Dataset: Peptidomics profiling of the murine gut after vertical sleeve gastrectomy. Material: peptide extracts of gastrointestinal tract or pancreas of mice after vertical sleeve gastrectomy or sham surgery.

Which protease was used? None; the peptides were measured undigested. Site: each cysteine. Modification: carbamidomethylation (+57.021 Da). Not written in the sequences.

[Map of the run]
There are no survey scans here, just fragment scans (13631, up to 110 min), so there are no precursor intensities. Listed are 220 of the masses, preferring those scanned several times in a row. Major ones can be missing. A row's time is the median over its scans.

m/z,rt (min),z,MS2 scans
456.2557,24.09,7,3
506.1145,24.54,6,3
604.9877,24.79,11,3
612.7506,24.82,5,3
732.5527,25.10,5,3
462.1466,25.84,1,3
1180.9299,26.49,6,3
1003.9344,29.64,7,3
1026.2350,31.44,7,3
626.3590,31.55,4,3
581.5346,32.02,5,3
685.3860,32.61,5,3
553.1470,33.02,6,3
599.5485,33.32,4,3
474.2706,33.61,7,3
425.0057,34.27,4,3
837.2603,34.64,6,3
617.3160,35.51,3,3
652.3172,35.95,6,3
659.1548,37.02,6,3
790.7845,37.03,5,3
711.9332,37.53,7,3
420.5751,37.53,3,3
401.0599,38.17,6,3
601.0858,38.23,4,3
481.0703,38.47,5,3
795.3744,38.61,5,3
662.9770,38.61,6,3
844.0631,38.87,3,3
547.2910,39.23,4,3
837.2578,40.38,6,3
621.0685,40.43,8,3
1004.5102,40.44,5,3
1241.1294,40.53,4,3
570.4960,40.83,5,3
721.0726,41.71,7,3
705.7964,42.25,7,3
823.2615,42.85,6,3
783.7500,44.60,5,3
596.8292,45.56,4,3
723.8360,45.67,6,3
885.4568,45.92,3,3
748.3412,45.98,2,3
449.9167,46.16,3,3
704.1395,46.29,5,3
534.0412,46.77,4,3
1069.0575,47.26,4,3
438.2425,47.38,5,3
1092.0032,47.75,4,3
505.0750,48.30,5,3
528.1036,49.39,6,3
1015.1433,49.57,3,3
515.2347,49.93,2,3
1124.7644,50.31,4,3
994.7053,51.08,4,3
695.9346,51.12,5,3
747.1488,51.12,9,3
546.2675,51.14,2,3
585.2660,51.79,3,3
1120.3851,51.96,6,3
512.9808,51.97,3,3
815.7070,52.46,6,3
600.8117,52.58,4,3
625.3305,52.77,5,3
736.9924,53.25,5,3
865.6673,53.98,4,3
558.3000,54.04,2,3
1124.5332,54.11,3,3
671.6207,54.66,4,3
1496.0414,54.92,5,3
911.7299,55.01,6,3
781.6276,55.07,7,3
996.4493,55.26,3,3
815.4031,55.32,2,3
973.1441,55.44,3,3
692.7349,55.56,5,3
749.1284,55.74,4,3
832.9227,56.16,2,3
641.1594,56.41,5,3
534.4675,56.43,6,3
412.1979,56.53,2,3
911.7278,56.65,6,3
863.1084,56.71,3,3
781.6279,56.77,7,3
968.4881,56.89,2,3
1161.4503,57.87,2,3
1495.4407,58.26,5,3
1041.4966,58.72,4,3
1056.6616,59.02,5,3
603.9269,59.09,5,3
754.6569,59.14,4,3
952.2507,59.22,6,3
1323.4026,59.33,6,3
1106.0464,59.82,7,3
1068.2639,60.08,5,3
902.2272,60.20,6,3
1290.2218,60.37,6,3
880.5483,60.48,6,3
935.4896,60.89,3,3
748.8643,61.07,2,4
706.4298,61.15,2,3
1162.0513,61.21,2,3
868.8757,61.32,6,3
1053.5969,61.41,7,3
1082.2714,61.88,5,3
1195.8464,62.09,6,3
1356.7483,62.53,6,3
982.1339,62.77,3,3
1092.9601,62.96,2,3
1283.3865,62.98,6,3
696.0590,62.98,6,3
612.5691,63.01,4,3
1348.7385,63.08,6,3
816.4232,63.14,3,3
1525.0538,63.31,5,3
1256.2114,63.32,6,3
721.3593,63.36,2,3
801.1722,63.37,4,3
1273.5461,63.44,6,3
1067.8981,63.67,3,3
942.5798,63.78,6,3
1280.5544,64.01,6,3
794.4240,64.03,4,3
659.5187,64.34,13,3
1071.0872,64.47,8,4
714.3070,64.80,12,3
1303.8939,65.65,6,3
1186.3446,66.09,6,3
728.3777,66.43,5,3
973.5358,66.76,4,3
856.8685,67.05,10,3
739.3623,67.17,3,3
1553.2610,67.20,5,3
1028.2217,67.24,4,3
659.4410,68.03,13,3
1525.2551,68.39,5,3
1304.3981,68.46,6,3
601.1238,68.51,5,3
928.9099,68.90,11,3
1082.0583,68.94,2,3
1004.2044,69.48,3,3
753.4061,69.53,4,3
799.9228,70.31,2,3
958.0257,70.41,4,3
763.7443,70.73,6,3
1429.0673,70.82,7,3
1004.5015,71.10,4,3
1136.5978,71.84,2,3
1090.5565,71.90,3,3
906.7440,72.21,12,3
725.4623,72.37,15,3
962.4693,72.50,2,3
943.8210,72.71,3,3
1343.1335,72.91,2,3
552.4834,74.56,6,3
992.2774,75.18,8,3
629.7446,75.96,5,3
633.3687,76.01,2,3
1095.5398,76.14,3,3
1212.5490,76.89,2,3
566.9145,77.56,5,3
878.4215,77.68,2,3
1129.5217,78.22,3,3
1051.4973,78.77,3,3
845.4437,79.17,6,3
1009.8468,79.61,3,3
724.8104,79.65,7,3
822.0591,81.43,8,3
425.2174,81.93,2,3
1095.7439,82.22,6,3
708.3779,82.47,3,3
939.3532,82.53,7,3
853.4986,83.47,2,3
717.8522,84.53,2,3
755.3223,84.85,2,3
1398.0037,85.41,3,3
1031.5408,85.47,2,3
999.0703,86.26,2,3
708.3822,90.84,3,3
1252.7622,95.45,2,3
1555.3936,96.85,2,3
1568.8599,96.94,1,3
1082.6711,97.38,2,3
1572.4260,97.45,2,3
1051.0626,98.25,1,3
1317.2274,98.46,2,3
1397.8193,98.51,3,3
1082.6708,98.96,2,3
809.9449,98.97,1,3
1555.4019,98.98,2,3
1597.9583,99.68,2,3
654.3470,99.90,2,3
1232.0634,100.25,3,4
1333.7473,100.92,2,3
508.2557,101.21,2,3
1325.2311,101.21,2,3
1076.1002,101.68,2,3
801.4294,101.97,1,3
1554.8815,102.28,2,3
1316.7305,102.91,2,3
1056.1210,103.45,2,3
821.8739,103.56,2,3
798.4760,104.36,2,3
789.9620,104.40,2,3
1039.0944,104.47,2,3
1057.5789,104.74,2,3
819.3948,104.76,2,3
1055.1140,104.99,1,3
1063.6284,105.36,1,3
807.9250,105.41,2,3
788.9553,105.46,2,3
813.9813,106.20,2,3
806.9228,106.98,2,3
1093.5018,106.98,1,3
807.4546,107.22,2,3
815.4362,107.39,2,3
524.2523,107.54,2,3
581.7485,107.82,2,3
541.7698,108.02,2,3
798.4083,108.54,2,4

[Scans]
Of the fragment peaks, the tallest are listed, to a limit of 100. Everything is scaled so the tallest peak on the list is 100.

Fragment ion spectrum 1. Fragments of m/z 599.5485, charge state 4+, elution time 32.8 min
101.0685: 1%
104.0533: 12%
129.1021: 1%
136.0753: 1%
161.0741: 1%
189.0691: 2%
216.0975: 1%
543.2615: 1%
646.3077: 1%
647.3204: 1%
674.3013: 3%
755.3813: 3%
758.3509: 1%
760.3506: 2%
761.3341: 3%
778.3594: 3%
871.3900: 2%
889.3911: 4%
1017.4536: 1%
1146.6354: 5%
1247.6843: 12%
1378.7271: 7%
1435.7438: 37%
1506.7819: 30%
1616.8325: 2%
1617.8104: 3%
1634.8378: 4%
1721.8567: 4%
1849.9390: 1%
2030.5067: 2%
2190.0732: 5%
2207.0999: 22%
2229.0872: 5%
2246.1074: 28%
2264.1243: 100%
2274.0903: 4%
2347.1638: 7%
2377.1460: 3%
Peptide: MGSNRGASQAGMTGYGRPRQIIS [probable]
Source protein: Transgelin (Tagln, P37804)
Peaks accounted for: 1146.6354 is y10 | 1247.6843 is y11 +T | 1378.7271 is y12 +M | 1435.7438 is y13 +G | 1506.7819 is y14 +A | 1634.8378 is y15 +Q | 1721.8567 is y16 +S | 1849.9390 is y18 +GA | 2207.0999 is y21 +SNR | 2264.1243 is y22 +G | 755.3813 is y22(3+) | 189.0691 is b2 +MG | 674.3013 is b7 | 761.3341 is b8 +S | 889.3911 is b9 +Q | 1017.4536 is b11 +AG | 1616.8325 is y15-H2O | 1617.8104 is y15-NH3 | 2190.0732 is y21-NH3 | 2246.1074 is y22-H2O | 871.3900 is b9-H2O | 161.0741 is a2 | 646.3077 is a7 | 216.0975 is int(SQ) | 104.0533 is immonium M | 136.0753 is immonium Y

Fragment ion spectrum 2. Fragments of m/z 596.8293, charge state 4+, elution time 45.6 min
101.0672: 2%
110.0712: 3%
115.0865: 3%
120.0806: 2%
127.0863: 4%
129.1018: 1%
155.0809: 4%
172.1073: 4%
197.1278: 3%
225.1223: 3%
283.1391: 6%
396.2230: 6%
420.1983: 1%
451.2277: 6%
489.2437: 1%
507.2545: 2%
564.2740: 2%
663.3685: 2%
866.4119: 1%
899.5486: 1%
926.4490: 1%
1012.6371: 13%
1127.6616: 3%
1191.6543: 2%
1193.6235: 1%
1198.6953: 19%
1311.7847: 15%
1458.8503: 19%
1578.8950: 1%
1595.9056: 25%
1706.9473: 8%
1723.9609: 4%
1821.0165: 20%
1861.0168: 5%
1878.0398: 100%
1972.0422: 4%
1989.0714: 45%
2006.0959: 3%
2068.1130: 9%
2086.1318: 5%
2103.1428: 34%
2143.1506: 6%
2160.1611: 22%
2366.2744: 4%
Peptide: [-17.0265]-QLGPQGPQHFIADLSKKQRPR [secure]
Source protein: Gastrin (Gast, P48757)
Peaks accounted for: 899.5486 is y7 | 1012.6371 is y8 +L | 1127.6616 is y9 +D | 1198.6953 is y10 +A | 1311.7847 is y11 +I | 1458.8503 is y12 +F | 1595.9056 is y13 +H | 1723.9609 is y14 +Q | 1821.0165 is y15 +P | 1878.0398 is y16 +G | 2006.0959 is y17 +Q | 2103.1428 is y18 +P | 2160.1611 is y19 +G | 225.1223 is b2 +[-17.0265]-QL | 507.2545 is b5 +GPQ | 564.2740 is b6 +G | 926.4490 is b9 +PQH | 1578.8950 is y13-NH3 | 1706.9473 is y14-NH3 | 1861.0168 is y16-NH3 | 1989.0714 is y17-NH3 | 2086.1318 is y18-NH3 | 2143.1506 is y19-NH3 | 489.2437 is b5-H2O | 197.1278 is a2 | 127.0863 is int(GP-CO) | 155.0809 is int(GP) | 283.1391 is int(GPQ) | 396.2230 is int(LGPQ) | 420.1983 is int(GPQH) | 110.0712 is immonium H | 120.0806 is immonium F

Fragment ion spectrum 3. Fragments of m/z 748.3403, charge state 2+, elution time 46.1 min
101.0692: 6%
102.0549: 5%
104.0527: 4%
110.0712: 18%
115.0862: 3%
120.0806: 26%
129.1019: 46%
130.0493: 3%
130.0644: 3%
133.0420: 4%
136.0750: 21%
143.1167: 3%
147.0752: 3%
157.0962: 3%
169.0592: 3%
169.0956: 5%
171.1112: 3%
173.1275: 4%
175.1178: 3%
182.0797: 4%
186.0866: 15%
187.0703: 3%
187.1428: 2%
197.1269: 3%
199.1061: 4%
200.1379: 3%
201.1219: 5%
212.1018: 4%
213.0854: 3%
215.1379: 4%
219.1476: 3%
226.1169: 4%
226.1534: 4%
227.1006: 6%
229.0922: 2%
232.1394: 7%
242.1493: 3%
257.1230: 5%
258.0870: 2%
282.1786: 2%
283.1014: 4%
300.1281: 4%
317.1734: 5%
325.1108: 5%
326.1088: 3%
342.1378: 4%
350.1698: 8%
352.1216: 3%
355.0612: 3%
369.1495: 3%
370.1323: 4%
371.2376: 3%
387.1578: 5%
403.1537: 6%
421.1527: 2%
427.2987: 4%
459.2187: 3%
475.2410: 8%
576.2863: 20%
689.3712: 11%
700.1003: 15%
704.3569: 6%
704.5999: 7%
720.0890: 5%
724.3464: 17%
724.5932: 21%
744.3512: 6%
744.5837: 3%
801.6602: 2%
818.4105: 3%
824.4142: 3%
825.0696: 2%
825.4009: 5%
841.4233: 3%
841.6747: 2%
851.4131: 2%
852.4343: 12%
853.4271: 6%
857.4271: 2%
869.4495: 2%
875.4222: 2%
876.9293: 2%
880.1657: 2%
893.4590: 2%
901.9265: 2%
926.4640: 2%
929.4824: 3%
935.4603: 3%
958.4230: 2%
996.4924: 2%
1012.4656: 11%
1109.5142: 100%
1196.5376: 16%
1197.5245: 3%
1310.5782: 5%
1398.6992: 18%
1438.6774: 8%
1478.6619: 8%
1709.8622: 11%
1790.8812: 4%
Peptide: ANNSPCYITGWGR [secure]
Source protein: Chymotrypsin-like elastase family member 1 (Cela1, Q91X79)
Peaks accounted for: 175.1178 is y1 +R | 232.1394 is y2 +G | 475.2410 is y4 +GW | 576.2863 is y5 +T | 689.3712 is y6 +I | 852.4343 is y7 +Y | 1012.4656 is y8 +C | 1109.5142 is y9 +P | 1196.5376 is y10 +S | 1310.5782 is y11 +N | 186.0866 is b2 +AN | 300.1281 is b3 +N | 387.1578 is b4 +S | 169.0592 is b2-NH3 | 283.1014 is b3-NH3 | 369.1495 is b4-H2O | 370.1323 is b4-NH3 | 421.1527 is int(PCY) | 133.0420 is immonium C(cam) | 136.0750 is immonium Y

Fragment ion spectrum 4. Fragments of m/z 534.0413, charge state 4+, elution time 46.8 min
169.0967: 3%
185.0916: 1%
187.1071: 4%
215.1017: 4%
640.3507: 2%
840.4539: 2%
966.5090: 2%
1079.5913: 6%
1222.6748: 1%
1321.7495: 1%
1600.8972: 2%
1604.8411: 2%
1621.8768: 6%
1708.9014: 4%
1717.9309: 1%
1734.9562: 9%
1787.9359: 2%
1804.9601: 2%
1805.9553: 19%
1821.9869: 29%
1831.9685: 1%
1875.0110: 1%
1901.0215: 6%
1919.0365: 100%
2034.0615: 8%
Peptide: VDPSLTVRADITGRYSNRL [probable]
Source protein: Anterior gradient protein 2 homolog (Agr2, O88312) (or a close relative)
Peaks accounted for: 966.5090 is y8 | 1079.5913 is y9 +I | 1621.8768 is y14 | 1734.9562 is y15 +L | 1821.9869 is y16 +S | 1919.0365 is y17 +P | 640.3507 is y17(3+) | 2034.0615 is y18 +D | 215.1017 is b2 +VD | 1604.8411 is y14-NH3 | 1717.9309 is y15-NH3 | 1804.9601 is y16-NH3 | 1901.0215 is y17-H2O | 187.1071 is a2 | 185.0916 is int(PS)

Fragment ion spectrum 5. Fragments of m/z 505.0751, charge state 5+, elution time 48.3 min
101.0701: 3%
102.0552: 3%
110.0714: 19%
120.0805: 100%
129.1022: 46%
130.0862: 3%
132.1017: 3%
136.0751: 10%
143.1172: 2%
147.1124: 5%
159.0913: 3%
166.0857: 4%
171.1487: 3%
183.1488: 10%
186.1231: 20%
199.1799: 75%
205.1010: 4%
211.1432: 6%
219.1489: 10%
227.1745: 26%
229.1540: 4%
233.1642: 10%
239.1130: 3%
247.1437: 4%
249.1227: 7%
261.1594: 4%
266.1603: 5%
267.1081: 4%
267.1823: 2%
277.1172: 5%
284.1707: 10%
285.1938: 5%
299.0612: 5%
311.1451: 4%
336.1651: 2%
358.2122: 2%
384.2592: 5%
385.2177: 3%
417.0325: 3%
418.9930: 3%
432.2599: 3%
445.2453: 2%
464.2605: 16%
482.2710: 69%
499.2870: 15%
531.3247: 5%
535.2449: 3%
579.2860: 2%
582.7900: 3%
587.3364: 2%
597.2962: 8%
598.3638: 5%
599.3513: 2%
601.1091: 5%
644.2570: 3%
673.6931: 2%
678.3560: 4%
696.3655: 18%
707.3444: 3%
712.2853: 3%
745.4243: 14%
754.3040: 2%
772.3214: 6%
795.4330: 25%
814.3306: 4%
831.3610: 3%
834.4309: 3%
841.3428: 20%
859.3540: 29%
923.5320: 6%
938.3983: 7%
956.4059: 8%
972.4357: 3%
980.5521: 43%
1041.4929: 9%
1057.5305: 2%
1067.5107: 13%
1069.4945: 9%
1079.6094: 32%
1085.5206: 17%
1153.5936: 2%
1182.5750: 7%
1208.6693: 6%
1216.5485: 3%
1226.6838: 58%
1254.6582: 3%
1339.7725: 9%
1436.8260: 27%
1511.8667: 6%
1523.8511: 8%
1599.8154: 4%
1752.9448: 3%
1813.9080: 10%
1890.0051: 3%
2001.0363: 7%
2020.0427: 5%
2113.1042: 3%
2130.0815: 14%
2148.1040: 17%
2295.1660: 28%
Peptide: IIFEEHTQSPIFVGKVVDPTHK [secure]
Source protein: Alpha-1-antitrypsin 1-2 (Serpina1b, P22599) (or a close relative)
Peaks accounted for: 147.1124 is y1 +K | 284.1707 is y2 +H | 385.2177 is y3 +T | 482.2710 is y4 +P | 597.2962 is y5 +D | 696.3655 is y6 +V | 795.4330 is y7 +V | 923.5320 is y8 +K | 980.5521 is y9 +G | 1079.6094 is y10 +V | 1226.6838 is y11 +F | 1339.7725 is y12 +I | 1436.8260 is y13 +P | 1523.8511 is y14 +S | 1752.9448 is y16 +TQ | 1890.0051 is y17 +H | 673.6931 is y18(3+) +E | 2148.1040 is y19 +E | 2295.1660 is y20 +F | 227.1745 is b2 +II | 1085.5206 is b9 | 1182.5750 is b10 +P | 129.1022 is y1-H2O | 130.0862 is y1-NH3 | 266.1603 is y2-H2O | 464.2605 is y4-H2O | 579.2860 is y5-H2O | 678.3560 is y6-H2O | 1208.6693 is y11-H2O | 2001.0363 is y18-H2O | 2130.0815 is y19-H2O | 1067.5107 is b9-H2O | 582.7900 is b10-H2O(2+) | 199.1799 is a2 | 1057.5305 is a9 | 183.1488 is int(PI-CO) | 186.1231 is int(GK) | 211.1432 is int(PI) | 219.1489 is int(FV-CO) | 233.1642 is int(IF-CO) | 239.1130 is int(HT) | 247.1437 is int(FV) | 249.1227 is int(FE-CO) | 261.1594 is int(IF) | 267.1081 is int(EH) | 277.1172 is int(FE) | 336.1651 is int(PTH) | 358.2122 is int(PIF) | 384.2592 is int(VGKV) | 432.2599 is int(FVGK) | 445.2453 is int(SPIF) | 101.0701 is immonium Q | 102.0552 is immonium E | 110.0714 is immonium H | 120.0805 is immonium F

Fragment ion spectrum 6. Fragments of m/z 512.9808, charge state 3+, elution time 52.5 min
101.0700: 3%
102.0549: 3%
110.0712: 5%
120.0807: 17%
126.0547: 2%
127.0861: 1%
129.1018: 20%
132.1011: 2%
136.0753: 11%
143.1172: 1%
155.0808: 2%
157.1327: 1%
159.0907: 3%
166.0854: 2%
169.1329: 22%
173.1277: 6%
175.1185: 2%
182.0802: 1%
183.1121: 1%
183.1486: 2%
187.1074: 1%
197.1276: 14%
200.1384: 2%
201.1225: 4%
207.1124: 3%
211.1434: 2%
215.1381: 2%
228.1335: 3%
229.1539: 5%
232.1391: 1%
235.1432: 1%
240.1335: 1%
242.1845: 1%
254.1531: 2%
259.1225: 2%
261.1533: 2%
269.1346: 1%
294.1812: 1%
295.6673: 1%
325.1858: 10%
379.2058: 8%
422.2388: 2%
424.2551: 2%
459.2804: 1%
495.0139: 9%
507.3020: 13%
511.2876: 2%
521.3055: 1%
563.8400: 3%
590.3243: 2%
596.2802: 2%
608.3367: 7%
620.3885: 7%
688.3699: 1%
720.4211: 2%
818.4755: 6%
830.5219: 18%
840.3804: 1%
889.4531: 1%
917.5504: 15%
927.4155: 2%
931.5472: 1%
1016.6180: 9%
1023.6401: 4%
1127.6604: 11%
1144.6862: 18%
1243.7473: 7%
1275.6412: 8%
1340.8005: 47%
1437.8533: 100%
Peptide: VPPVQVSPLIKFGR [secure]
Source protein: ATP synthase F(0) complex subunit e, mitochondrial (Atp5me, Q06185)
Peaks accounted for: 175.1185 is y1 +R | 232.1391 is y2 +G | 379.2058 is y3 +F | 507.3020 is y4 +K | 254.1531 is y4(2+) | 830.5219 is y7 +PLI | 459.2804 is y8(2+) +S | 1016.6180 is y9 +V | 1144.6862 is y10 +Q | 1243.7473 is y11 +V | 1340.8005 is y12 +P | 1437.8533 is y13 +P | 197.1276 is b2 +VP | 294.1812 is b3 +P | 521.3055 is b5 +VQ | 917.5504 is b9 | 1127.6604 is y10-NH3 | 563.8400 is y10-H2O(2+) | 169.1329 is a2 | 183.1486 is int(PL-CO) | 187.1074 is int(VS) | 200.1384 is int(VQ-CO) | 211.1434 is int(PL) | 228.1335 is int(VQ) | 242.1845 is int(IK) | 325.1858 is int(PVQ) | 422.2388 is int(PPVQ) | 424.2551 is int(PVQV) | 511.2876 is int(PVQVS) | 608.3367 is int(PPVQVS) | 101.0700 is immonium Q | 120.0807 is immonium F

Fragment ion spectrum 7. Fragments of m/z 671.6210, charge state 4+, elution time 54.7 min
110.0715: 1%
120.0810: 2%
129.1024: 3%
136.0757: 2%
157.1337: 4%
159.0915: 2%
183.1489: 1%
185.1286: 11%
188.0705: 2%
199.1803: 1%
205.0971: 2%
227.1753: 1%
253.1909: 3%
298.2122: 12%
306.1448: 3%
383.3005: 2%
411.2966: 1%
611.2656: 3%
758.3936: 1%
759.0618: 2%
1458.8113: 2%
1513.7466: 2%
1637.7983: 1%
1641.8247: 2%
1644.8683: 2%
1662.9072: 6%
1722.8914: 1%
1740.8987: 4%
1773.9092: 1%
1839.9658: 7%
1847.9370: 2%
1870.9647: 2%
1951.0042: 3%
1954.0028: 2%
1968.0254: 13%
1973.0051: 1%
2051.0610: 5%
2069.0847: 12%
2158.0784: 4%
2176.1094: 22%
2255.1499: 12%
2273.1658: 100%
Peptide: LALLPPDATEPHGQLVRDKVVQTW [probable]
Source protein: Carbonyl reductase [NADPH] 3 (Cbr3, Q8K354)
Peaks accounted for: 205.0971 is y1 +W | 306.1448 is y2 +T | 1662.9072 is y14 | 2176.1094 is y19 | 2273.1658 is y20 +P | 758.3936 is y20(3+) | 185.1286 is b2 +LA | 298.2122 is b3 +L | 411.2966 is b4 +L | 2255.1499 is y20-H2O | 157.1337 is a2 | 383.3005 is a4 | 199.1803 is int(LL-CO) | 227.1753 is int(LL) | 611.2656 is int(PPDATE) | 110.0715 is immonium H | 159.0915 is immonium W

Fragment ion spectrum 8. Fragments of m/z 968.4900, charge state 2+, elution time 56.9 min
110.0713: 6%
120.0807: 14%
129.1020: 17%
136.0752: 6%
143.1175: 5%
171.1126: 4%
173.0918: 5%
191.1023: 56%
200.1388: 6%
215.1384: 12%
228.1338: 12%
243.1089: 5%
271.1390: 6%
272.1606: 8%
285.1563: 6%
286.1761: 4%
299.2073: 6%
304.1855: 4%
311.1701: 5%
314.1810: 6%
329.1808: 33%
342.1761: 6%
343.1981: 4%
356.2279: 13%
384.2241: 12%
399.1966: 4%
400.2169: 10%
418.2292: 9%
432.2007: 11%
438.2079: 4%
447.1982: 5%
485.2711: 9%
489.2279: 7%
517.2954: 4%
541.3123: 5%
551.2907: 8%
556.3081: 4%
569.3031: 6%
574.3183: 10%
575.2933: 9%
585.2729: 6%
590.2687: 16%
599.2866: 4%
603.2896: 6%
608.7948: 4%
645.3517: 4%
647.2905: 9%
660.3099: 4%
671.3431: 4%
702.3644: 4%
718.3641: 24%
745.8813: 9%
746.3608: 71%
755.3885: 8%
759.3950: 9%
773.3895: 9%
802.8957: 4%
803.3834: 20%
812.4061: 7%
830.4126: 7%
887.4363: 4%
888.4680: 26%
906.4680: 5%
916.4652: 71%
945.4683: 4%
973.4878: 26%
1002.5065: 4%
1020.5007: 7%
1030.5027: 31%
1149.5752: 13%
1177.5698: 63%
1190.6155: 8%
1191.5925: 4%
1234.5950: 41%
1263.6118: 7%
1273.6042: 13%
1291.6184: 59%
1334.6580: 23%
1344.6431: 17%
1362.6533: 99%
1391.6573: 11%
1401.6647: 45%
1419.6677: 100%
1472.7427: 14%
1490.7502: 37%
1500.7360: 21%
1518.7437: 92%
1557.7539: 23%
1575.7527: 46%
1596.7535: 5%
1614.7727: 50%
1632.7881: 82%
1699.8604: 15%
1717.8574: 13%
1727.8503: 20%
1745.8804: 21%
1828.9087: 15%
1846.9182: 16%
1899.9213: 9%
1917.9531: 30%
Peptide: RGSMGTGVGLGGFGGAGVGGITA [secure]
Source protein: Keratin, type II cytoskeletal 8 (Krt8, P11679) (or a close relative)
Peaks accounted for: 191.1023 is y2 +TA | 304.1855 is y3 +I | 418.2292 is y5 +GG | 517.2954 is y6 +V | 574.3183 is y7 +G | 645.3517 is y8 +A | 702.3644 is y9 +G | 759.3950 is y10 +G | 906.4680 is y11 +F | 1020.5007 is y13 +GG | 1190.6155 is y15 +GL | 432.2007 is b4 | 489.2279 is b5 +G | 590.2687 is b6 +T | 647.2905 is b7 +G | 746.3608 is b8 +V | 803.3834 is b9 +G | 916.4652 is b10 +L | 973.4878 is b11 +G | 1030.5027 is b12 +G | 1177.5698 is b13 +F | 1234.5950 is b14 +G | 1291.6184 is b15 +G | 1362.6533 is b16 +A | 1419.6677 is b17 +G | 1518.7437 is b18 +V | 1575.7527 is b19 +G | 1632.7881 is b20 +G | 1745.8804 is b21 +I | 1846.9182 is b22 +T | 173.0918 is y2-H2O | 286.1761 is y3-H2O | 343.1981 is y4-H2O | 400.2169 is y5-H2O | 556.3081 is y7-H2O | 888.4680 is y11-H2O | 945.4683 is y12-H2O | 1002.5065 is y13-H2O | 608.7948 is b14-H2O(2+) | 1273.6042 is b15-H2O | 1344.6431 is b16-H2O | 1401.6647 is b17-H2O | 1500.7360 is b18-H2O | 1557.7539 is b19-H2O | 1614.7727 is b20-H2O | 1727.8503 is b21-H2O | 1828.9087 is b22-H2O | 718.3641 is a8 | 1149.5752 is a13 | 1334.6580 is a16 | 1490.7502 is a18 | 143.1175 is int(GL-CO) | 171.1126 is int(GL) | 215.1384 is int(IT) | 228.1338 is int(GLG) | 243.1089 is int(GGAG) | 271.1390 is int(GVGG) | 272.1606 is int(GIT) | 285.1563 is int(GLGG) | 329.1808 is int(GGIT) | 120.0807 is immonium F

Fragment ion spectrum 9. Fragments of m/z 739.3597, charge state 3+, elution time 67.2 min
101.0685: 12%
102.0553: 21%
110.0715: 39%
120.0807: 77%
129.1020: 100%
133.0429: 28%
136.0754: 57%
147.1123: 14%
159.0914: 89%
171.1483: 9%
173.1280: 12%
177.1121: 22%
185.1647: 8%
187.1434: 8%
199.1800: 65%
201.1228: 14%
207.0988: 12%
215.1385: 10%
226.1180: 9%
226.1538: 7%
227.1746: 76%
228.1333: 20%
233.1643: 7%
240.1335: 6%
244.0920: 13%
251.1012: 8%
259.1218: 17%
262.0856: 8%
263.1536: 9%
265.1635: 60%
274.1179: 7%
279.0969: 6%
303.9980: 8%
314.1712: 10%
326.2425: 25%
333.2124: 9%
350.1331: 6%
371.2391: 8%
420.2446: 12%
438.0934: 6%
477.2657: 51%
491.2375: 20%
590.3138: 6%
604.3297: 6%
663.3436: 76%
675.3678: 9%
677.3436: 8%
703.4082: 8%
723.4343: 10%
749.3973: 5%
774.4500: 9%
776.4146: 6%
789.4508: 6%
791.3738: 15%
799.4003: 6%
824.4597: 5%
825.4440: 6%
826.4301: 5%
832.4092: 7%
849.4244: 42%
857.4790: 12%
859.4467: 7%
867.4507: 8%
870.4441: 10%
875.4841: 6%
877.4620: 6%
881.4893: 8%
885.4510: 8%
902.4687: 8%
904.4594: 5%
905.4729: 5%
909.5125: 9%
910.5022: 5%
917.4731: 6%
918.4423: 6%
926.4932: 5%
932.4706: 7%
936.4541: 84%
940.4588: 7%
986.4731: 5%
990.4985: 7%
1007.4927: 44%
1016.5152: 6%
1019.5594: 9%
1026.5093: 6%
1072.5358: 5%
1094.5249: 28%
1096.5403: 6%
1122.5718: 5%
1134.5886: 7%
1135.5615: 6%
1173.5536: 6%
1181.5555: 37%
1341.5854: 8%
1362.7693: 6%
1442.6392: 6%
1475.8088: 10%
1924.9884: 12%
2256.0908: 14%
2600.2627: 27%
Peptide: LLVVDYATCSSASWWGSSVK [secure]
Source protein: Chymotrypsin-like elastase family member 2A (Cela2a, P05208)
Peaks accounted for: 147.1123 is y1 +K | 333.2124 is y3 +SV | 420.2446 is y4 +S | 477.2657 is y5 +G | 663.3436 is y6 +W | 849.4244 is y7 +W | 936.4541 is y8 +S | 1007.4927 is y9 +A | 1094.5249 is y10 +S | 1181.5555 is y11 +S | 1341.5854 is y12 +C | 1442.6392 is y13 +T | 227.1746 is b2 +LL | 326.2425 is b3 +V | 875.4841 is b8 | 129.1020 is y1-H2O | 918.4423 is y8-H2O | 857.4790 is b8-H2O | 199.1800 is a2 | 251.1012 is int(DY-CO) | 262.0856 is int(TC) | 274.1179 is int(SW) | 279.0969 is int(DY) | 314.1712 is int(VVD) | 350.1331 is int(DYA) | 133.0429 is immonium C(cam) | 136.0754 is immonium Y | 159.0914 is immonium W

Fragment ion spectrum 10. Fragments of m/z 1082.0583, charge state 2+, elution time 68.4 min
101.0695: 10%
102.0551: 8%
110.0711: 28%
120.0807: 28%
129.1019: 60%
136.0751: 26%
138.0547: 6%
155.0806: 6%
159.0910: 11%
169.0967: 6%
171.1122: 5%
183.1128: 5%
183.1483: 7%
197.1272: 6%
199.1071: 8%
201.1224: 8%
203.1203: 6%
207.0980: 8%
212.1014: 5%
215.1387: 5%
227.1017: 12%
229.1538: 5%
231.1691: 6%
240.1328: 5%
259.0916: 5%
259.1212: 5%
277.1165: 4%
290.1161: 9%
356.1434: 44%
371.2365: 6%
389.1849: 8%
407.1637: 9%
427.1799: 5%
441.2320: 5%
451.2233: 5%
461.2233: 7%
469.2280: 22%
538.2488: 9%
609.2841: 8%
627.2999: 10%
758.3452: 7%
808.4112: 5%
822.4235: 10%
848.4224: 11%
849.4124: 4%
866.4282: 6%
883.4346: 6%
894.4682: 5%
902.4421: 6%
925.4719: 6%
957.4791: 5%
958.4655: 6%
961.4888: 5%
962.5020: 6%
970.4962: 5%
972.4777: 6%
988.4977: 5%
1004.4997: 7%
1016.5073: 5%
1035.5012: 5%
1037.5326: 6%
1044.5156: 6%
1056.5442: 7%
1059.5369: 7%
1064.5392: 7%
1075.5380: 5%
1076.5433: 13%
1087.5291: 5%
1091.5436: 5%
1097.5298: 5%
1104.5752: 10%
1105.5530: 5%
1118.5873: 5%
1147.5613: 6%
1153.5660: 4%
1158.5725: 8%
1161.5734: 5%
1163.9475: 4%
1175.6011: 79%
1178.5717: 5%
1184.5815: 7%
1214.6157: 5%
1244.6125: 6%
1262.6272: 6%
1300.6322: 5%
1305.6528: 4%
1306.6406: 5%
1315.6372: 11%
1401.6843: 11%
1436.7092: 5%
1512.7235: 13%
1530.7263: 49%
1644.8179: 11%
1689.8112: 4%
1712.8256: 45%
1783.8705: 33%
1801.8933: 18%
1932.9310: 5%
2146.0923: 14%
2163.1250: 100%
Peptide: VDIGGGQTKTFAPEEISAMVL [probable]
Source protein: Endoplasmic reticulum chaperone BiP (Hspa5, P20029)
Peaks accounted for: 231.1691 is y2 +VL | 988.4977 is y9 | 1059.5369 is y10 +A | 627.2999 is b7 | 1104.5752 is b11 | 1175.6011 is b12 +A | 1401.6843 is b14 +PE | 1530.7263 is b15 +E | 822.4235 is b16(2+) +I | 1801.8933 is b18 +SA | 1932.9310 is b19 +M | 1016.5073 is b20(2+) +V | 970.4962 is y9-H2O | 1087.5291 is b11-NH3 | 1158.5725 is b12-NH3 | 1512.7235 is b15-H2O | 1712.8256 is b17-H2O | 1783.8705 is b18-H2O | 958.4655 is b19-NH3(2+) | 290.1161 is int(SAM) | 356.1434 is int(PEE) | 389.1849 is int(SAMV) | 427.1799 is int(APEE) | 469.2280 is int(PEEI) | 101.0695 is immonium Q | 102.0551 is immonium E | 120.0807 is immonium F

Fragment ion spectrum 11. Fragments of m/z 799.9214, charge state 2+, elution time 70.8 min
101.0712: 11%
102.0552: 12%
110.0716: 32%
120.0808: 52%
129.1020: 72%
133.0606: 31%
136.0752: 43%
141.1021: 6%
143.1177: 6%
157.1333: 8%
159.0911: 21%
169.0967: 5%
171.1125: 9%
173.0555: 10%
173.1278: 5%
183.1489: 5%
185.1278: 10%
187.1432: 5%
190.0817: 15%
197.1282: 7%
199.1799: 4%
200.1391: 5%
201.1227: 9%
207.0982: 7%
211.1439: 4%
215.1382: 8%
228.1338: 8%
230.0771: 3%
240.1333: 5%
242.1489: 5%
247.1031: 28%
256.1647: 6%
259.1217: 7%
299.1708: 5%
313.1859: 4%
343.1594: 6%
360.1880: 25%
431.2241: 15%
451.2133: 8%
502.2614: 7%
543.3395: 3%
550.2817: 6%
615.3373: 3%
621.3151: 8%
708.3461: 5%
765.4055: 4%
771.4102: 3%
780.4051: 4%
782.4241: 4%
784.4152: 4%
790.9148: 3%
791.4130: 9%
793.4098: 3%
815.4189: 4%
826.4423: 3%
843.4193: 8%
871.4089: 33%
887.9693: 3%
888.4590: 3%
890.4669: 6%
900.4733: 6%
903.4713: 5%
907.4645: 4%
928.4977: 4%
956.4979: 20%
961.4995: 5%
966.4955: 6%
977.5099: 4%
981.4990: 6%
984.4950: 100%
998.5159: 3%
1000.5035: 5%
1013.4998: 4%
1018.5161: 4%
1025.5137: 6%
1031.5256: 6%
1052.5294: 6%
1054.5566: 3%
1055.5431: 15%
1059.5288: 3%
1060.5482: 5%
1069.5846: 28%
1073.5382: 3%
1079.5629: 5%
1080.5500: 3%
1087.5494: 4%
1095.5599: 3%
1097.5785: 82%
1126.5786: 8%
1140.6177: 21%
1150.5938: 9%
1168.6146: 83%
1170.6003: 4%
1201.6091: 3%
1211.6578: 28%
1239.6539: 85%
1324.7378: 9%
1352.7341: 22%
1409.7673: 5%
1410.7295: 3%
Peptide: MRYVASYLLAALGGN [secure]
Source protein: Large ribosomal subunit protein P2 (Rplp2, P99027)
Peaks accounted for: 133.0606 is y1 +N | 190.0817 is y2 +G | 247.1031 is y3 +G | 360.1880 is y4 +L | 431.2241 is y5 +A | 502.2614 is y6 +A | 451.2133 is b3 +MRY | 550.2817 is b4 +V | 621.3151 is b5 +A | 708.3461 is b6 +S | 871.4089 is b7 +Y | 984.4950 is b8 +L | 1097.5785 is b9 +L | 1168.6146 is b10 +A | 1239.6539 is b11 +A | 1352.7341 is b12 +L | 1409.7673 is b13 +G | 173.0555 is y2-NH3 | 230.0771 is y3-NH3 | 343.1594 is y4-NH3 | 961.4995 is y10-NH3 | 1079.5629 is b9-H2O | 1080.5500 is b9-NH3 | 1150.5938 is b10-H2O | 843.4193 is a7 | 956.4979 is a8 | 1069.5846 is a9 | 1140.6177 is a10 | 1211.6578 is a11 | 1324.7378 is a12 | 790.9148 is precursor-H2O(2+) | 791.4130 is precursor-NH3(2+) | 143.1177 is int(VA-CO) | 157.1333 is int(LA-CO) | 171.1125 is int(VA) | 185.1278 is int(LA) | 228.1338 is int(LGG) | 242.1489 is int(ALG) | 256.1647 is int(LAA) | 299.1708 is int(ALGG) | 313.1859 is int(AALG) | 136.0752 is immonium Y

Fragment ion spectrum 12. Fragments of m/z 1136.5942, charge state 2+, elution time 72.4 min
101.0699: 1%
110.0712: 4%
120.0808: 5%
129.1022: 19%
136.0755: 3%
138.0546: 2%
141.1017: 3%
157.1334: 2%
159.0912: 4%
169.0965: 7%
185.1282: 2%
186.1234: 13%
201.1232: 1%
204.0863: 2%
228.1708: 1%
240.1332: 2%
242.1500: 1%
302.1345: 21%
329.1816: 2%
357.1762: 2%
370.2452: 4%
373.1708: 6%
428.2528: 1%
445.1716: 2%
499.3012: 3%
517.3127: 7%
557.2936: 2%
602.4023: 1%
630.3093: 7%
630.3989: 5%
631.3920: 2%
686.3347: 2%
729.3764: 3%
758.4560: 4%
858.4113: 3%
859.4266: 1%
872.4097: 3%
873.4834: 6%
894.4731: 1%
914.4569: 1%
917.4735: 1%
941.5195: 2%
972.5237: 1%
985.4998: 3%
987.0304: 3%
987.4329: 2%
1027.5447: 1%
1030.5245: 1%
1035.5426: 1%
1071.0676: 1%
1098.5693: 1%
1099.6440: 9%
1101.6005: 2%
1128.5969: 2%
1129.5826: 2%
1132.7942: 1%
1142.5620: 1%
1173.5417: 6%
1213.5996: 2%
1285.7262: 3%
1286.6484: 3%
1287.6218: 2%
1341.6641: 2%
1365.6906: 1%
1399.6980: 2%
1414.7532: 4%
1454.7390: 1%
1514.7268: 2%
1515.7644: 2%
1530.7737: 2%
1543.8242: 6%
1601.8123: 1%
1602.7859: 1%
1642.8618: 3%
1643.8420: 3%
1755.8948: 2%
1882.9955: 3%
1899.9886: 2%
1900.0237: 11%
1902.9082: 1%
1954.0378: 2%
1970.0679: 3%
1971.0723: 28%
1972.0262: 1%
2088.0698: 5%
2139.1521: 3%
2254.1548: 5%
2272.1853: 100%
Peptide: ALGKFLQDILWEEVKEAPAD [secure]
Source protein: Appetite-regulating hormone (Ghrl, Q9EQX0)
Peaks accounted for: 302.1345 is y3 +PAD | 373.1708 is y4 +A | 630.3093 is y6 +KE | 729.3764 is y7 +V | 858.4113 is y8 +E | 1173.5417 is y10 +WE | 1399.6980 is y12 +IL | 1514.7268 is y13 +D | 1755.8948 is y15 +LQ | 2088.0698 is y18 +GKF | 185.1282 is b2 +AL | 242.1500 is b3 +G | 370.2452 is b4 +K | 517.3127 is b5 +F | 630.3989 is b6 +L | 758.4560 is b7 +Q | 873.4834 is b8 +D | 1099.6440 is b10 +IL | 1285.7262 is b11 +W | 1414.7532 is b12 +E | 1543.8242 is b13 +E | 1642.8618 is b14 +V | 1900.0237 is b16 +KE | 1971.0723 is b17 +A | 2139.1521 is b19 +PA | 1035.5426 is y18-H2O(2+) | 499.3012 is b5-H2O | 1882.9955 is b16-NH3 | 941.5195 is b16-H2O(2+) | 1954.0378 is b17-NH3 | 157.1334 is a2 | 602.4023 is a6 | 2272.1853 is precursor | 141.1017 is int(AP-CO) | 169.0965 is int(AP) | 186.1234 is int(GK) | 228.1708 is int(VK) | 240.1332 is int(APA) | 329.1816 is int(KEA) | 357.1762 is int(LQD) | 428.2528 is int(VKEA) | 445.1716 is int(WEE) | 101.0699 is immonium Q | 120.0808 is immonium F | 159.0912 is immonium W

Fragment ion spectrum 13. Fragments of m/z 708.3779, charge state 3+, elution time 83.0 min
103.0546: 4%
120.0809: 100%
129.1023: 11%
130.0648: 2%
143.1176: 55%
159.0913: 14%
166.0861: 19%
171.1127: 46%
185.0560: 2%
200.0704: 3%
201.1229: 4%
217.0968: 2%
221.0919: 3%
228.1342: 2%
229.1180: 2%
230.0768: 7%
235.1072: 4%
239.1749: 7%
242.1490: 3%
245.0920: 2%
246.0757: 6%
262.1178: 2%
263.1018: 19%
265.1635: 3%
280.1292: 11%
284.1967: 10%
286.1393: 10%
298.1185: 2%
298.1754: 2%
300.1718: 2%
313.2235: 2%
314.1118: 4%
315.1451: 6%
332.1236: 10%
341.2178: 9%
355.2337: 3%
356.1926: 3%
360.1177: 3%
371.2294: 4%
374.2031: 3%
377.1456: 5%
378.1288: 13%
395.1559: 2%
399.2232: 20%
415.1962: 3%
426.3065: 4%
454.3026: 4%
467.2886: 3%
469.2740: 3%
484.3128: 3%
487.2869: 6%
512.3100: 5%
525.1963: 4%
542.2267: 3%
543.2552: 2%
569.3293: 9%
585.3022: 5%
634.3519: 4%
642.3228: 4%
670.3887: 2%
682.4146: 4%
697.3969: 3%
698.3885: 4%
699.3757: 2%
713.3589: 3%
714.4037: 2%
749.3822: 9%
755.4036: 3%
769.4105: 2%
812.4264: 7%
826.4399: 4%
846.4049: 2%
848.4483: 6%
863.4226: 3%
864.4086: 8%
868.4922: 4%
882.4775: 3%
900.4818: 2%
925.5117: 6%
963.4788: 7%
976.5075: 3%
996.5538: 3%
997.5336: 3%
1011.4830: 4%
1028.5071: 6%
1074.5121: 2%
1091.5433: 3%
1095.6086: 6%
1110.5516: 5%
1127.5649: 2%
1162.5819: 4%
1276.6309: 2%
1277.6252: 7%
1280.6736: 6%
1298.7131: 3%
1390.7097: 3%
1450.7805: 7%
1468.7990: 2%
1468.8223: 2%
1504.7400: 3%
Peptide: AVLGLDLWQVKSGTIFDNF [secure]
Source protein: Calreticulin (Calr, P14211)
Peaks accounted for: 166.0861 is y1 +F | 280.1292 is y2 +N | 395.1559 is y3 +D | 542.2267 is y4 +F | 1028.5071 is y9 | 1127.5649 is y10 +V | 171.1127 is b2 +AV | 284.1967 is b3 +L | 341.2178 is b4 +G | 454.3026 is b5 +L | 569.3293 is b6 +D | 682.4146 is b7 +L | 868.4922 is b8 +W | 996.5538 is b9 +Q | 1468.8223 is b14 | 262.1178 is y2-H2O | 263.1018 is y2-NH3 | 377.1456 is y3-H2O | 378.1288 is y3-NH3 | 525.1963 is y4-NH3 | 1011.4830 is y9-NH3 | 1110.5516 is y10-NH3 | 143.1176 is a2 | 313.2235 is a4 | 426.3065 is a5 | 201.1229 is int(LD-CO) | 228.1342 is int(QV) | 229.1180 is int(LD) | 230.0768 is int(DN) | 286.1393 is int(GLD) | 300.1718 is int(LW) | 315.1451 is int(WQ) | 374.2031 is int(KSGT) | 399.2232 is int(LGLD) | 415.1962 is int(DLW) | 543.2552 is int(DLWQ) | 120.0809 is immonium F | 159.0913 is immonium W

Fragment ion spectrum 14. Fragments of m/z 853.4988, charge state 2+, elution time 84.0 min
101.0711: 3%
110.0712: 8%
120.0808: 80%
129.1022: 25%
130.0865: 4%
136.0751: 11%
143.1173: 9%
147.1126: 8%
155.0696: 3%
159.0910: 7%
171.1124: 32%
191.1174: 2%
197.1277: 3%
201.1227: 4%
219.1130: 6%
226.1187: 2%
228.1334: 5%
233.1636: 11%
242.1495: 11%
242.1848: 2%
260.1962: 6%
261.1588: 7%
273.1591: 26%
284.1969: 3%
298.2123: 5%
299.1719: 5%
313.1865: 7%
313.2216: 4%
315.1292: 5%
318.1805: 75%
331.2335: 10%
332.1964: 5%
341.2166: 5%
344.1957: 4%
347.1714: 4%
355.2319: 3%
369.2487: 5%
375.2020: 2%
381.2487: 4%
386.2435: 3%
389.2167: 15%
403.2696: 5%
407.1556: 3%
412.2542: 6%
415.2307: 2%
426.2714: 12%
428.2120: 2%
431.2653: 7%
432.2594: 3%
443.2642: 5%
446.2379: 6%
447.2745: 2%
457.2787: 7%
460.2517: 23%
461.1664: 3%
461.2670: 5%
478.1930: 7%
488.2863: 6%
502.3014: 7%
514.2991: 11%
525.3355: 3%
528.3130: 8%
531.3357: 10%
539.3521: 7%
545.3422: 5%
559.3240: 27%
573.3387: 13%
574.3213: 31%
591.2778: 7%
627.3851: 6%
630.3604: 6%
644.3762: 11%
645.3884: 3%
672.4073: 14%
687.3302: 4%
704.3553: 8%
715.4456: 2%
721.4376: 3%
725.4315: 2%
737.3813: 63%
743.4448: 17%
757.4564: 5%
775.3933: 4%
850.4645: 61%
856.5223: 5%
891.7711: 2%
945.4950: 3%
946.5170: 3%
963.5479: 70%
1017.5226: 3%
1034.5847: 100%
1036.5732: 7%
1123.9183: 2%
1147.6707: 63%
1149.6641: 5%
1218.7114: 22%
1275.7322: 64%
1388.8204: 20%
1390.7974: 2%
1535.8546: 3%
Peptide: VAFLGALALIYNEALK [secure]
Source protein: Protein S100-A6 (S100a6, P14069)
Peaks accounted for: 147.1126 is y1 +K | 260.1962 is y2 +L | 331.2335 is y3 +A | 574.3213 is y5 +NE | 737.3813 is y6 +Y | 850.4645 is y7 +I | 963.5479 is y8 +L | 1034.5847 is y9 +A | 1147.6707 is y10 +L | 1218.7114 is y11 +A | 1275.7322 is y12 +G | 1388.8204 is y13 +L | 171.1124 is b2 +VA | 318.1805 is b3 +F | 431.2653 is b4 +L | 488.2863 is b5 +G | 559.3240 is b6 +A | 672.4073 is b7 +L | 743.4448 is b8 +A | 856.5223 is b9 +L | 129.1022 is y1-H2O | 130.0865 is y1-NH3 | 242.1848 is y2-H2O | 313.2216 is y3-H2O | 946.5170 is y8-NH3 | 725.4315 is b8-H2O | 143.1173 is a2 | 403.2696 is a4 | 715.4456 is a8 | 191.1174 is int(AF-CO) | 219.1130 is int(AF) | 233.1636 is int(FL-CO) | 242.1495 is int(LGA) | 261.1588 is int(FL) | 298.2123 is int(LAL) | 313.1865 is int(GALA) | 315.1292 is int(NEA) | 332.1964 is int(AFL) | 355.2319 is int(LGAL) | 369.2487 is int(ALAL) | 389.2167 is int(AFLG) | 407.1556 is int(YNE) | 428.2120 is int(NEAL) | 478.1930 is int(YNEA) | 120.0808 is immonium F | 136.0751 is immonium Y

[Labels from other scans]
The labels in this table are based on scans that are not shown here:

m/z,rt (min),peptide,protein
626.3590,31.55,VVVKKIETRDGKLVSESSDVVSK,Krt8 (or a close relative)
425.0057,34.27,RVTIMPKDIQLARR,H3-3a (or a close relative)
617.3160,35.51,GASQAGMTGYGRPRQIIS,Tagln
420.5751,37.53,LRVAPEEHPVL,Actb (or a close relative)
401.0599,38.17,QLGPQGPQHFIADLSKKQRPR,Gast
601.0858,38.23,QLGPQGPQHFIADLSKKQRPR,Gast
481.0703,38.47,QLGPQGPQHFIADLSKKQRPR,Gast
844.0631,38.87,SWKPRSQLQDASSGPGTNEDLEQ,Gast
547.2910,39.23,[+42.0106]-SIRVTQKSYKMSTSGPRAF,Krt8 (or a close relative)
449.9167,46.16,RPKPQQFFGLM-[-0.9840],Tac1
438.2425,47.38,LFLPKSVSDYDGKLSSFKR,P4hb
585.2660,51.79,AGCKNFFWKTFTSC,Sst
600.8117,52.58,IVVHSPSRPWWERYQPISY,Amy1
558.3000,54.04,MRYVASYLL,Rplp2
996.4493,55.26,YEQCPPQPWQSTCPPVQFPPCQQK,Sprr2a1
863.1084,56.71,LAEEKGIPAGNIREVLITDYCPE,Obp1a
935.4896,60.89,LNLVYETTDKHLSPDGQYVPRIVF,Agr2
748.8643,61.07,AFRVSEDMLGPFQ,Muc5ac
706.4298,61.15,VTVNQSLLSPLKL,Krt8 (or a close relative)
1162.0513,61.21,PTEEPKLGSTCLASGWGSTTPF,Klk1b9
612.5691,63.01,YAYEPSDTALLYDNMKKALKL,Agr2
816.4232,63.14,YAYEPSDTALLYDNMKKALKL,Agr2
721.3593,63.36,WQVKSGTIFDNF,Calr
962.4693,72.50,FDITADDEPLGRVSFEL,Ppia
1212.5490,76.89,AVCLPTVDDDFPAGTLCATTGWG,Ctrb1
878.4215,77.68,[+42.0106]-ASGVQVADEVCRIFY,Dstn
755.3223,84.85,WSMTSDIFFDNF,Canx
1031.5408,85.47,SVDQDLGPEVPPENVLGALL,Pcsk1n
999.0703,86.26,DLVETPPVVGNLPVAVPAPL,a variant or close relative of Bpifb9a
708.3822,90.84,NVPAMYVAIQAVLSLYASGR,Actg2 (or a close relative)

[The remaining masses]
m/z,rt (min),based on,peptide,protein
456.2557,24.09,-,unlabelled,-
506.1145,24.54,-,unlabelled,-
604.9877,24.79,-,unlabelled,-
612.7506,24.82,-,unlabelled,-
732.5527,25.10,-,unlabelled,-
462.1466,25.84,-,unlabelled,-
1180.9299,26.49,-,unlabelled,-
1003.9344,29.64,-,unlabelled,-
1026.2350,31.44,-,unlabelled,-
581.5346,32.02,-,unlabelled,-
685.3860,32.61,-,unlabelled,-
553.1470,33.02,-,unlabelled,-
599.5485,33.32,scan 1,MGSNRGASQAGMTGYGRPRQIIS,Tagln
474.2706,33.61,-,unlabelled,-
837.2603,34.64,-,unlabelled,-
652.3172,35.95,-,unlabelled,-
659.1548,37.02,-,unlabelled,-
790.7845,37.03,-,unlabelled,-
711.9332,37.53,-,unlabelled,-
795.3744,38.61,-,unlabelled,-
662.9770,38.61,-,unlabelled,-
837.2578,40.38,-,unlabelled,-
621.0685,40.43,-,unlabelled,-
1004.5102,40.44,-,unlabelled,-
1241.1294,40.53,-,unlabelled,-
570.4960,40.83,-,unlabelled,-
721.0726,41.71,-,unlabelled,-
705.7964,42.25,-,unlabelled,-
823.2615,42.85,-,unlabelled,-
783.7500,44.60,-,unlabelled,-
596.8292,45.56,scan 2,[-17.0265]-QLGPQGPQHFIADLSKKQRPR,Gast
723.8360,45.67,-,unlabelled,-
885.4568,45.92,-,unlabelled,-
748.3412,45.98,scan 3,ANNSPCYITGWGR,Cela1
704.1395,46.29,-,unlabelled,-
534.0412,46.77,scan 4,VDPSLTVRADITGRYSNRL,Agr2 (or a close relative)
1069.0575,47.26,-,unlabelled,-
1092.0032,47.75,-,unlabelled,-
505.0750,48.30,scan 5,IIFEEHTQSPIFVGKVVDPTHK,Serpina1b (or a close relative)
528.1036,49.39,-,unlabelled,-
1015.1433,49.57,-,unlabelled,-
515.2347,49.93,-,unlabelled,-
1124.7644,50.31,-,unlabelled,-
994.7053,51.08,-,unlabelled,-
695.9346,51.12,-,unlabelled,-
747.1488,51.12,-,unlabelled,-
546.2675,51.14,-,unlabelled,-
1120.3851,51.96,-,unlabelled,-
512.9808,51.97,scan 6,VPPVQVSPLIKFGR,Atp5me
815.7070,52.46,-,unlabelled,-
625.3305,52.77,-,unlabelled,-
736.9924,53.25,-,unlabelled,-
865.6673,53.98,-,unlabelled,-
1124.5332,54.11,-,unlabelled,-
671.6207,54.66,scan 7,LALLPPDATEPHGQLVRDKVVQTW,Cbr3
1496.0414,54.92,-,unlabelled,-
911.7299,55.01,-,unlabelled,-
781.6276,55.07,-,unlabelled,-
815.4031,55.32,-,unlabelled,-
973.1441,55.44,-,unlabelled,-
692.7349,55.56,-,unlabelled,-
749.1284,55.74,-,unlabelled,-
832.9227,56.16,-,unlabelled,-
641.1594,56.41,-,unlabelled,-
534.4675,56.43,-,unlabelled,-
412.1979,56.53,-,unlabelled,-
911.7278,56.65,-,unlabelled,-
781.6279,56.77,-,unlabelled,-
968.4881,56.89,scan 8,RGSMGTGVGLGGFGGAGVGGITA,Krt8 (or a close relative)
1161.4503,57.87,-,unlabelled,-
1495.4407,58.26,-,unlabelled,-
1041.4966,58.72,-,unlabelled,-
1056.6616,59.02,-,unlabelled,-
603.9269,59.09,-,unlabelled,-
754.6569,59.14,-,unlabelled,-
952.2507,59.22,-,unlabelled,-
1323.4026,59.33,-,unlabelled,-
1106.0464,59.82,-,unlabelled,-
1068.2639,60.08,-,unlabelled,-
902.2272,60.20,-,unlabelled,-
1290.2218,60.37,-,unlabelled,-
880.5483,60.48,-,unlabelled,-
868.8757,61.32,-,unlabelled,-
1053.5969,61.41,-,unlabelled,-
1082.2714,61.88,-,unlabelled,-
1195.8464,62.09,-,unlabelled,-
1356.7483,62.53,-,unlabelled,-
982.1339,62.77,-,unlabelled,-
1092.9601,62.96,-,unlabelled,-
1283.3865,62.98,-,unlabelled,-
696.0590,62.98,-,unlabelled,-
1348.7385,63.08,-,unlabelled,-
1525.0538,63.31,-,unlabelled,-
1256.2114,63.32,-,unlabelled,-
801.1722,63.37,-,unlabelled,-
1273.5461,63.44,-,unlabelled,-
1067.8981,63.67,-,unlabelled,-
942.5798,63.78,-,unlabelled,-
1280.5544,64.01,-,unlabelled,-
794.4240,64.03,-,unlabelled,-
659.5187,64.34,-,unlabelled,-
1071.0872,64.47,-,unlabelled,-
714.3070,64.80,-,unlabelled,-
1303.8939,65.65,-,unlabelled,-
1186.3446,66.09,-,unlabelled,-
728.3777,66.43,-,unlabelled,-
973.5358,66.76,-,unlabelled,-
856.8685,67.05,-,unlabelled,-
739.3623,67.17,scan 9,LLVVDYATCSSASWWGSSVK,Cela2a
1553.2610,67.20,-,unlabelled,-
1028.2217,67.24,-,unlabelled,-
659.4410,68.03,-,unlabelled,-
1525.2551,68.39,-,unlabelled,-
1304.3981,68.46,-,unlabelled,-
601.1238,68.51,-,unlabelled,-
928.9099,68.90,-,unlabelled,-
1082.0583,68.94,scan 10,VDIGGGQTKTFAPEEISAMVL,Hspa5
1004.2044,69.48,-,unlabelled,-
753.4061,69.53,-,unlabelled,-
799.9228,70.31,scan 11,MRYVASYLLAALGGN,Rplp2
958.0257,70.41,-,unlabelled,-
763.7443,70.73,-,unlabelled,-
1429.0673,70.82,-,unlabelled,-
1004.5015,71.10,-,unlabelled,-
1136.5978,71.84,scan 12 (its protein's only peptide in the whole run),ALGKFLQDILWEEVKEAPAD,Ghrl (rests on one peptide)
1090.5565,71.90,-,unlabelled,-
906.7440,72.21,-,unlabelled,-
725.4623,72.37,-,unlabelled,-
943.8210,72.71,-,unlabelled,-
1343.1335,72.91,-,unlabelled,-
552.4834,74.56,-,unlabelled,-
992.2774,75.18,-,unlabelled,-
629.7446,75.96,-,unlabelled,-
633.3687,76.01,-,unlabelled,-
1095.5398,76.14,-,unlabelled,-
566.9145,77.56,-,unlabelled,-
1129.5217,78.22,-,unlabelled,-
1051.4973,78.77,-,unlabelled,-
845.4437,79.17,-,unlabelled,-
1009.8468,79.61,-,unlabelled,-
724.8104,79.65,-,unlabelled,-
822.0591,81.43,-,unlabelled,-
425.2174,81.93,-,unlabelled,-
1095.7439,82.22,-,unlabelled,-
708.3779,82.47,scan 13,AVLGLDLWQVKSGTIFDNF,Calr
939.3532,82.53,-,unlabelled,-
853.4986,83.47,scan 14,VAFLGALALIYNEALK,S100a6
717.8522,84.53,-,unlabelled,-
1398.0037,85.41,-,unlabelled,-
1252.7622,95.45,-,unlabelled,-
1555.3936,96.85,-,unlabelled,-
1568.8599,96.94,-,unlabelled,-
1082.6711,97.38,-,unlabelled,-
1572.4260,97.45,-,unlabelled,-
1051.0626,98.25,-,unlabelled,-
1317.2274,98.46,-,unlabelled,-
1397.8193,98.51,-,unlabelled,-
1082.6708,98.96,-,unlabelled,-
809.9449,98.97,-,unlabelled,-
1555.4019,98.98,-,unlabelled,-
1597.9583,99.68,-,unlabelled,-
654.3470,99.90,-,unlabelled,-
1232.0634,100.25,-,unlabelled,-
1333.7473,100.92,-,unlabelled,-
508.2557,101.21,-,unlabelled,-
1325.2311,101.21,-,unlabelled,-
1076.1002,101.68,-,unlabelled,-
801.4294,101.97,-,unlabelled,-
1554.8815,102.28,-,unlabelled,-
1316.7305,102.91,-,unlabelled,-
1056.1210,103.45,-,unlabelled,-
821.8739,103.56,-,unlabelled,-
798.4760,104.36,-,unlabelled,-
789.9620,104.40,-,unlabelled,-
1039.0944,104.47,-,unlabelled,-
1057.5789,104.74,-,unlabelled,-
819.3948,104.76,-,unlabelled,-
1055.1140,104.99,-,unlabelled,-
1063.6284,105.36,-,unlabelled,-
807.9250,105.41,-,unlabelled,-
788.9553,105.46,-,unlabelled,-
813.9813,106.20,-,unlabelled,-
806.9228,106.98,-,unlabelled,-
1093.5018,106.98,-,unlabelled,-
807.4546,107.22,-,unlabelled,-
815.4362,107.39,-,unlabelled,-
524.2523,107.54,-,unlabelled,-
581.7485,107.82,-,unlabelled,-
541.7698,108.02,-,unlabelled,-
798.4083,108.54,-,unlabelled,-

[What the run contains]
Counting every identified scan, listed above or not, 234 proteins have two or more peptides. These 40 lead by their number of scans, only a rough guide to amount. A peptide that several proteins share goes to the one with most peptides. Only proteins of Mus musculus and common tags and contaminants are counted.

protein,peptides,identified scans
"Gastrin (Gast, P48757)",28,108
"Actin, cytoplasmic 1 (Actb, P60710)",62,96
"Keratin, type II cytoskeletal 8 (Krt8, P11679)",46,94
"Pancreatic alpha-amylase 2a5 (Amy2a5, P00688)",51,73
"Gastrokine-1 (Gkn1, Q9CR36)",36,54
"Anterior gradient protein 2 homolog (Agr2, O88312)",22,51
"Albumin (Alb, P07724)",26,43
"Glutathione S-transferase A1 (Gsta1, P13745)",27,40
"Keratin, type I cytoskeletal 19 (Krt19, P19001)",27,39
"Protein disulfide-isomerase (P4hb, P09103)",22,36
"BPI fold-containing family A member 2 (Bpifa2, P07743)",26,35
"Chymotrypsinogen B (Ctrb1, Q9CR35)",24,35
"Secretogranin-1 (Chgb, P16014)",9,29
"Gastrokine-2 (Gkn2, Q9CQS6)",18,28
"Calreticulin (Calr, P14211)",14,28
"Endoplasmic reticulum chaperone BiP (Hspa5, P20029)",20,27
"Small proline-rich protein 2A1 (Sprr2a1, Q9CQK8)",10,26
"Histone H2A type 1-B (H2ac4, C0HKE1) (or a close relative)",17,24
"Chymotrypsin-like elastase family member 2A (Cela2a, P05208)",17,24
"Kallikrein 1-related peptidase b9 (Klk1b9, P15949)",15,24
"Somatostatin (Sst, P60041)",9,24
"Carbonic anhydrase 2 (Ca2, P00920)",13,23
"Vimentin (Vim, P20152)",13,23
"Transgelin (Tagln, P37804)",6,23
"Histone H4 (H4c1, P62806)",8,20
"Protein S100-A6 (S100a6, P14069)",13,19
"Chymotrypsin-like elastase family member 1 (Cela1, Q91X79)",12,19
"Odorant-binding protein 1a (Obp1a, Q9D3H2)",11,19
"Trypsin-4 (Try4, Q9R0T7)",13,18
"Peptidyl-prolyl cis-trans isomerase A (Ppia, P17742)",12,17
"Histone H3.3 (H3-3a, P84244) (or a close relative)",12,16
"Protein disulfide-isomerase A3 (Pdia3, P27773)",10,16
"Gastricsin (Pgc, Q9D7R7)",8,16
"RIKEN cDNA 5430402E10 gene (5430402E10Rik, Q9D3N5)",11,15
"Tubulin beta-4B chain (Tubb4b, P68372) (or a close relative)",9,15
"Trefoil factor 1 (Tff1, Q08423)",9,15
"Thymosin beta-10 (Tmsb10, Q6ZWY8)",8,15
"Endoplasmin (Hsp90b1, P08113)",13,14
"trypsin (Prss3b, Q9CPN9)",13,14
"Calponin-1 (Cnn1, Q08091)",11,14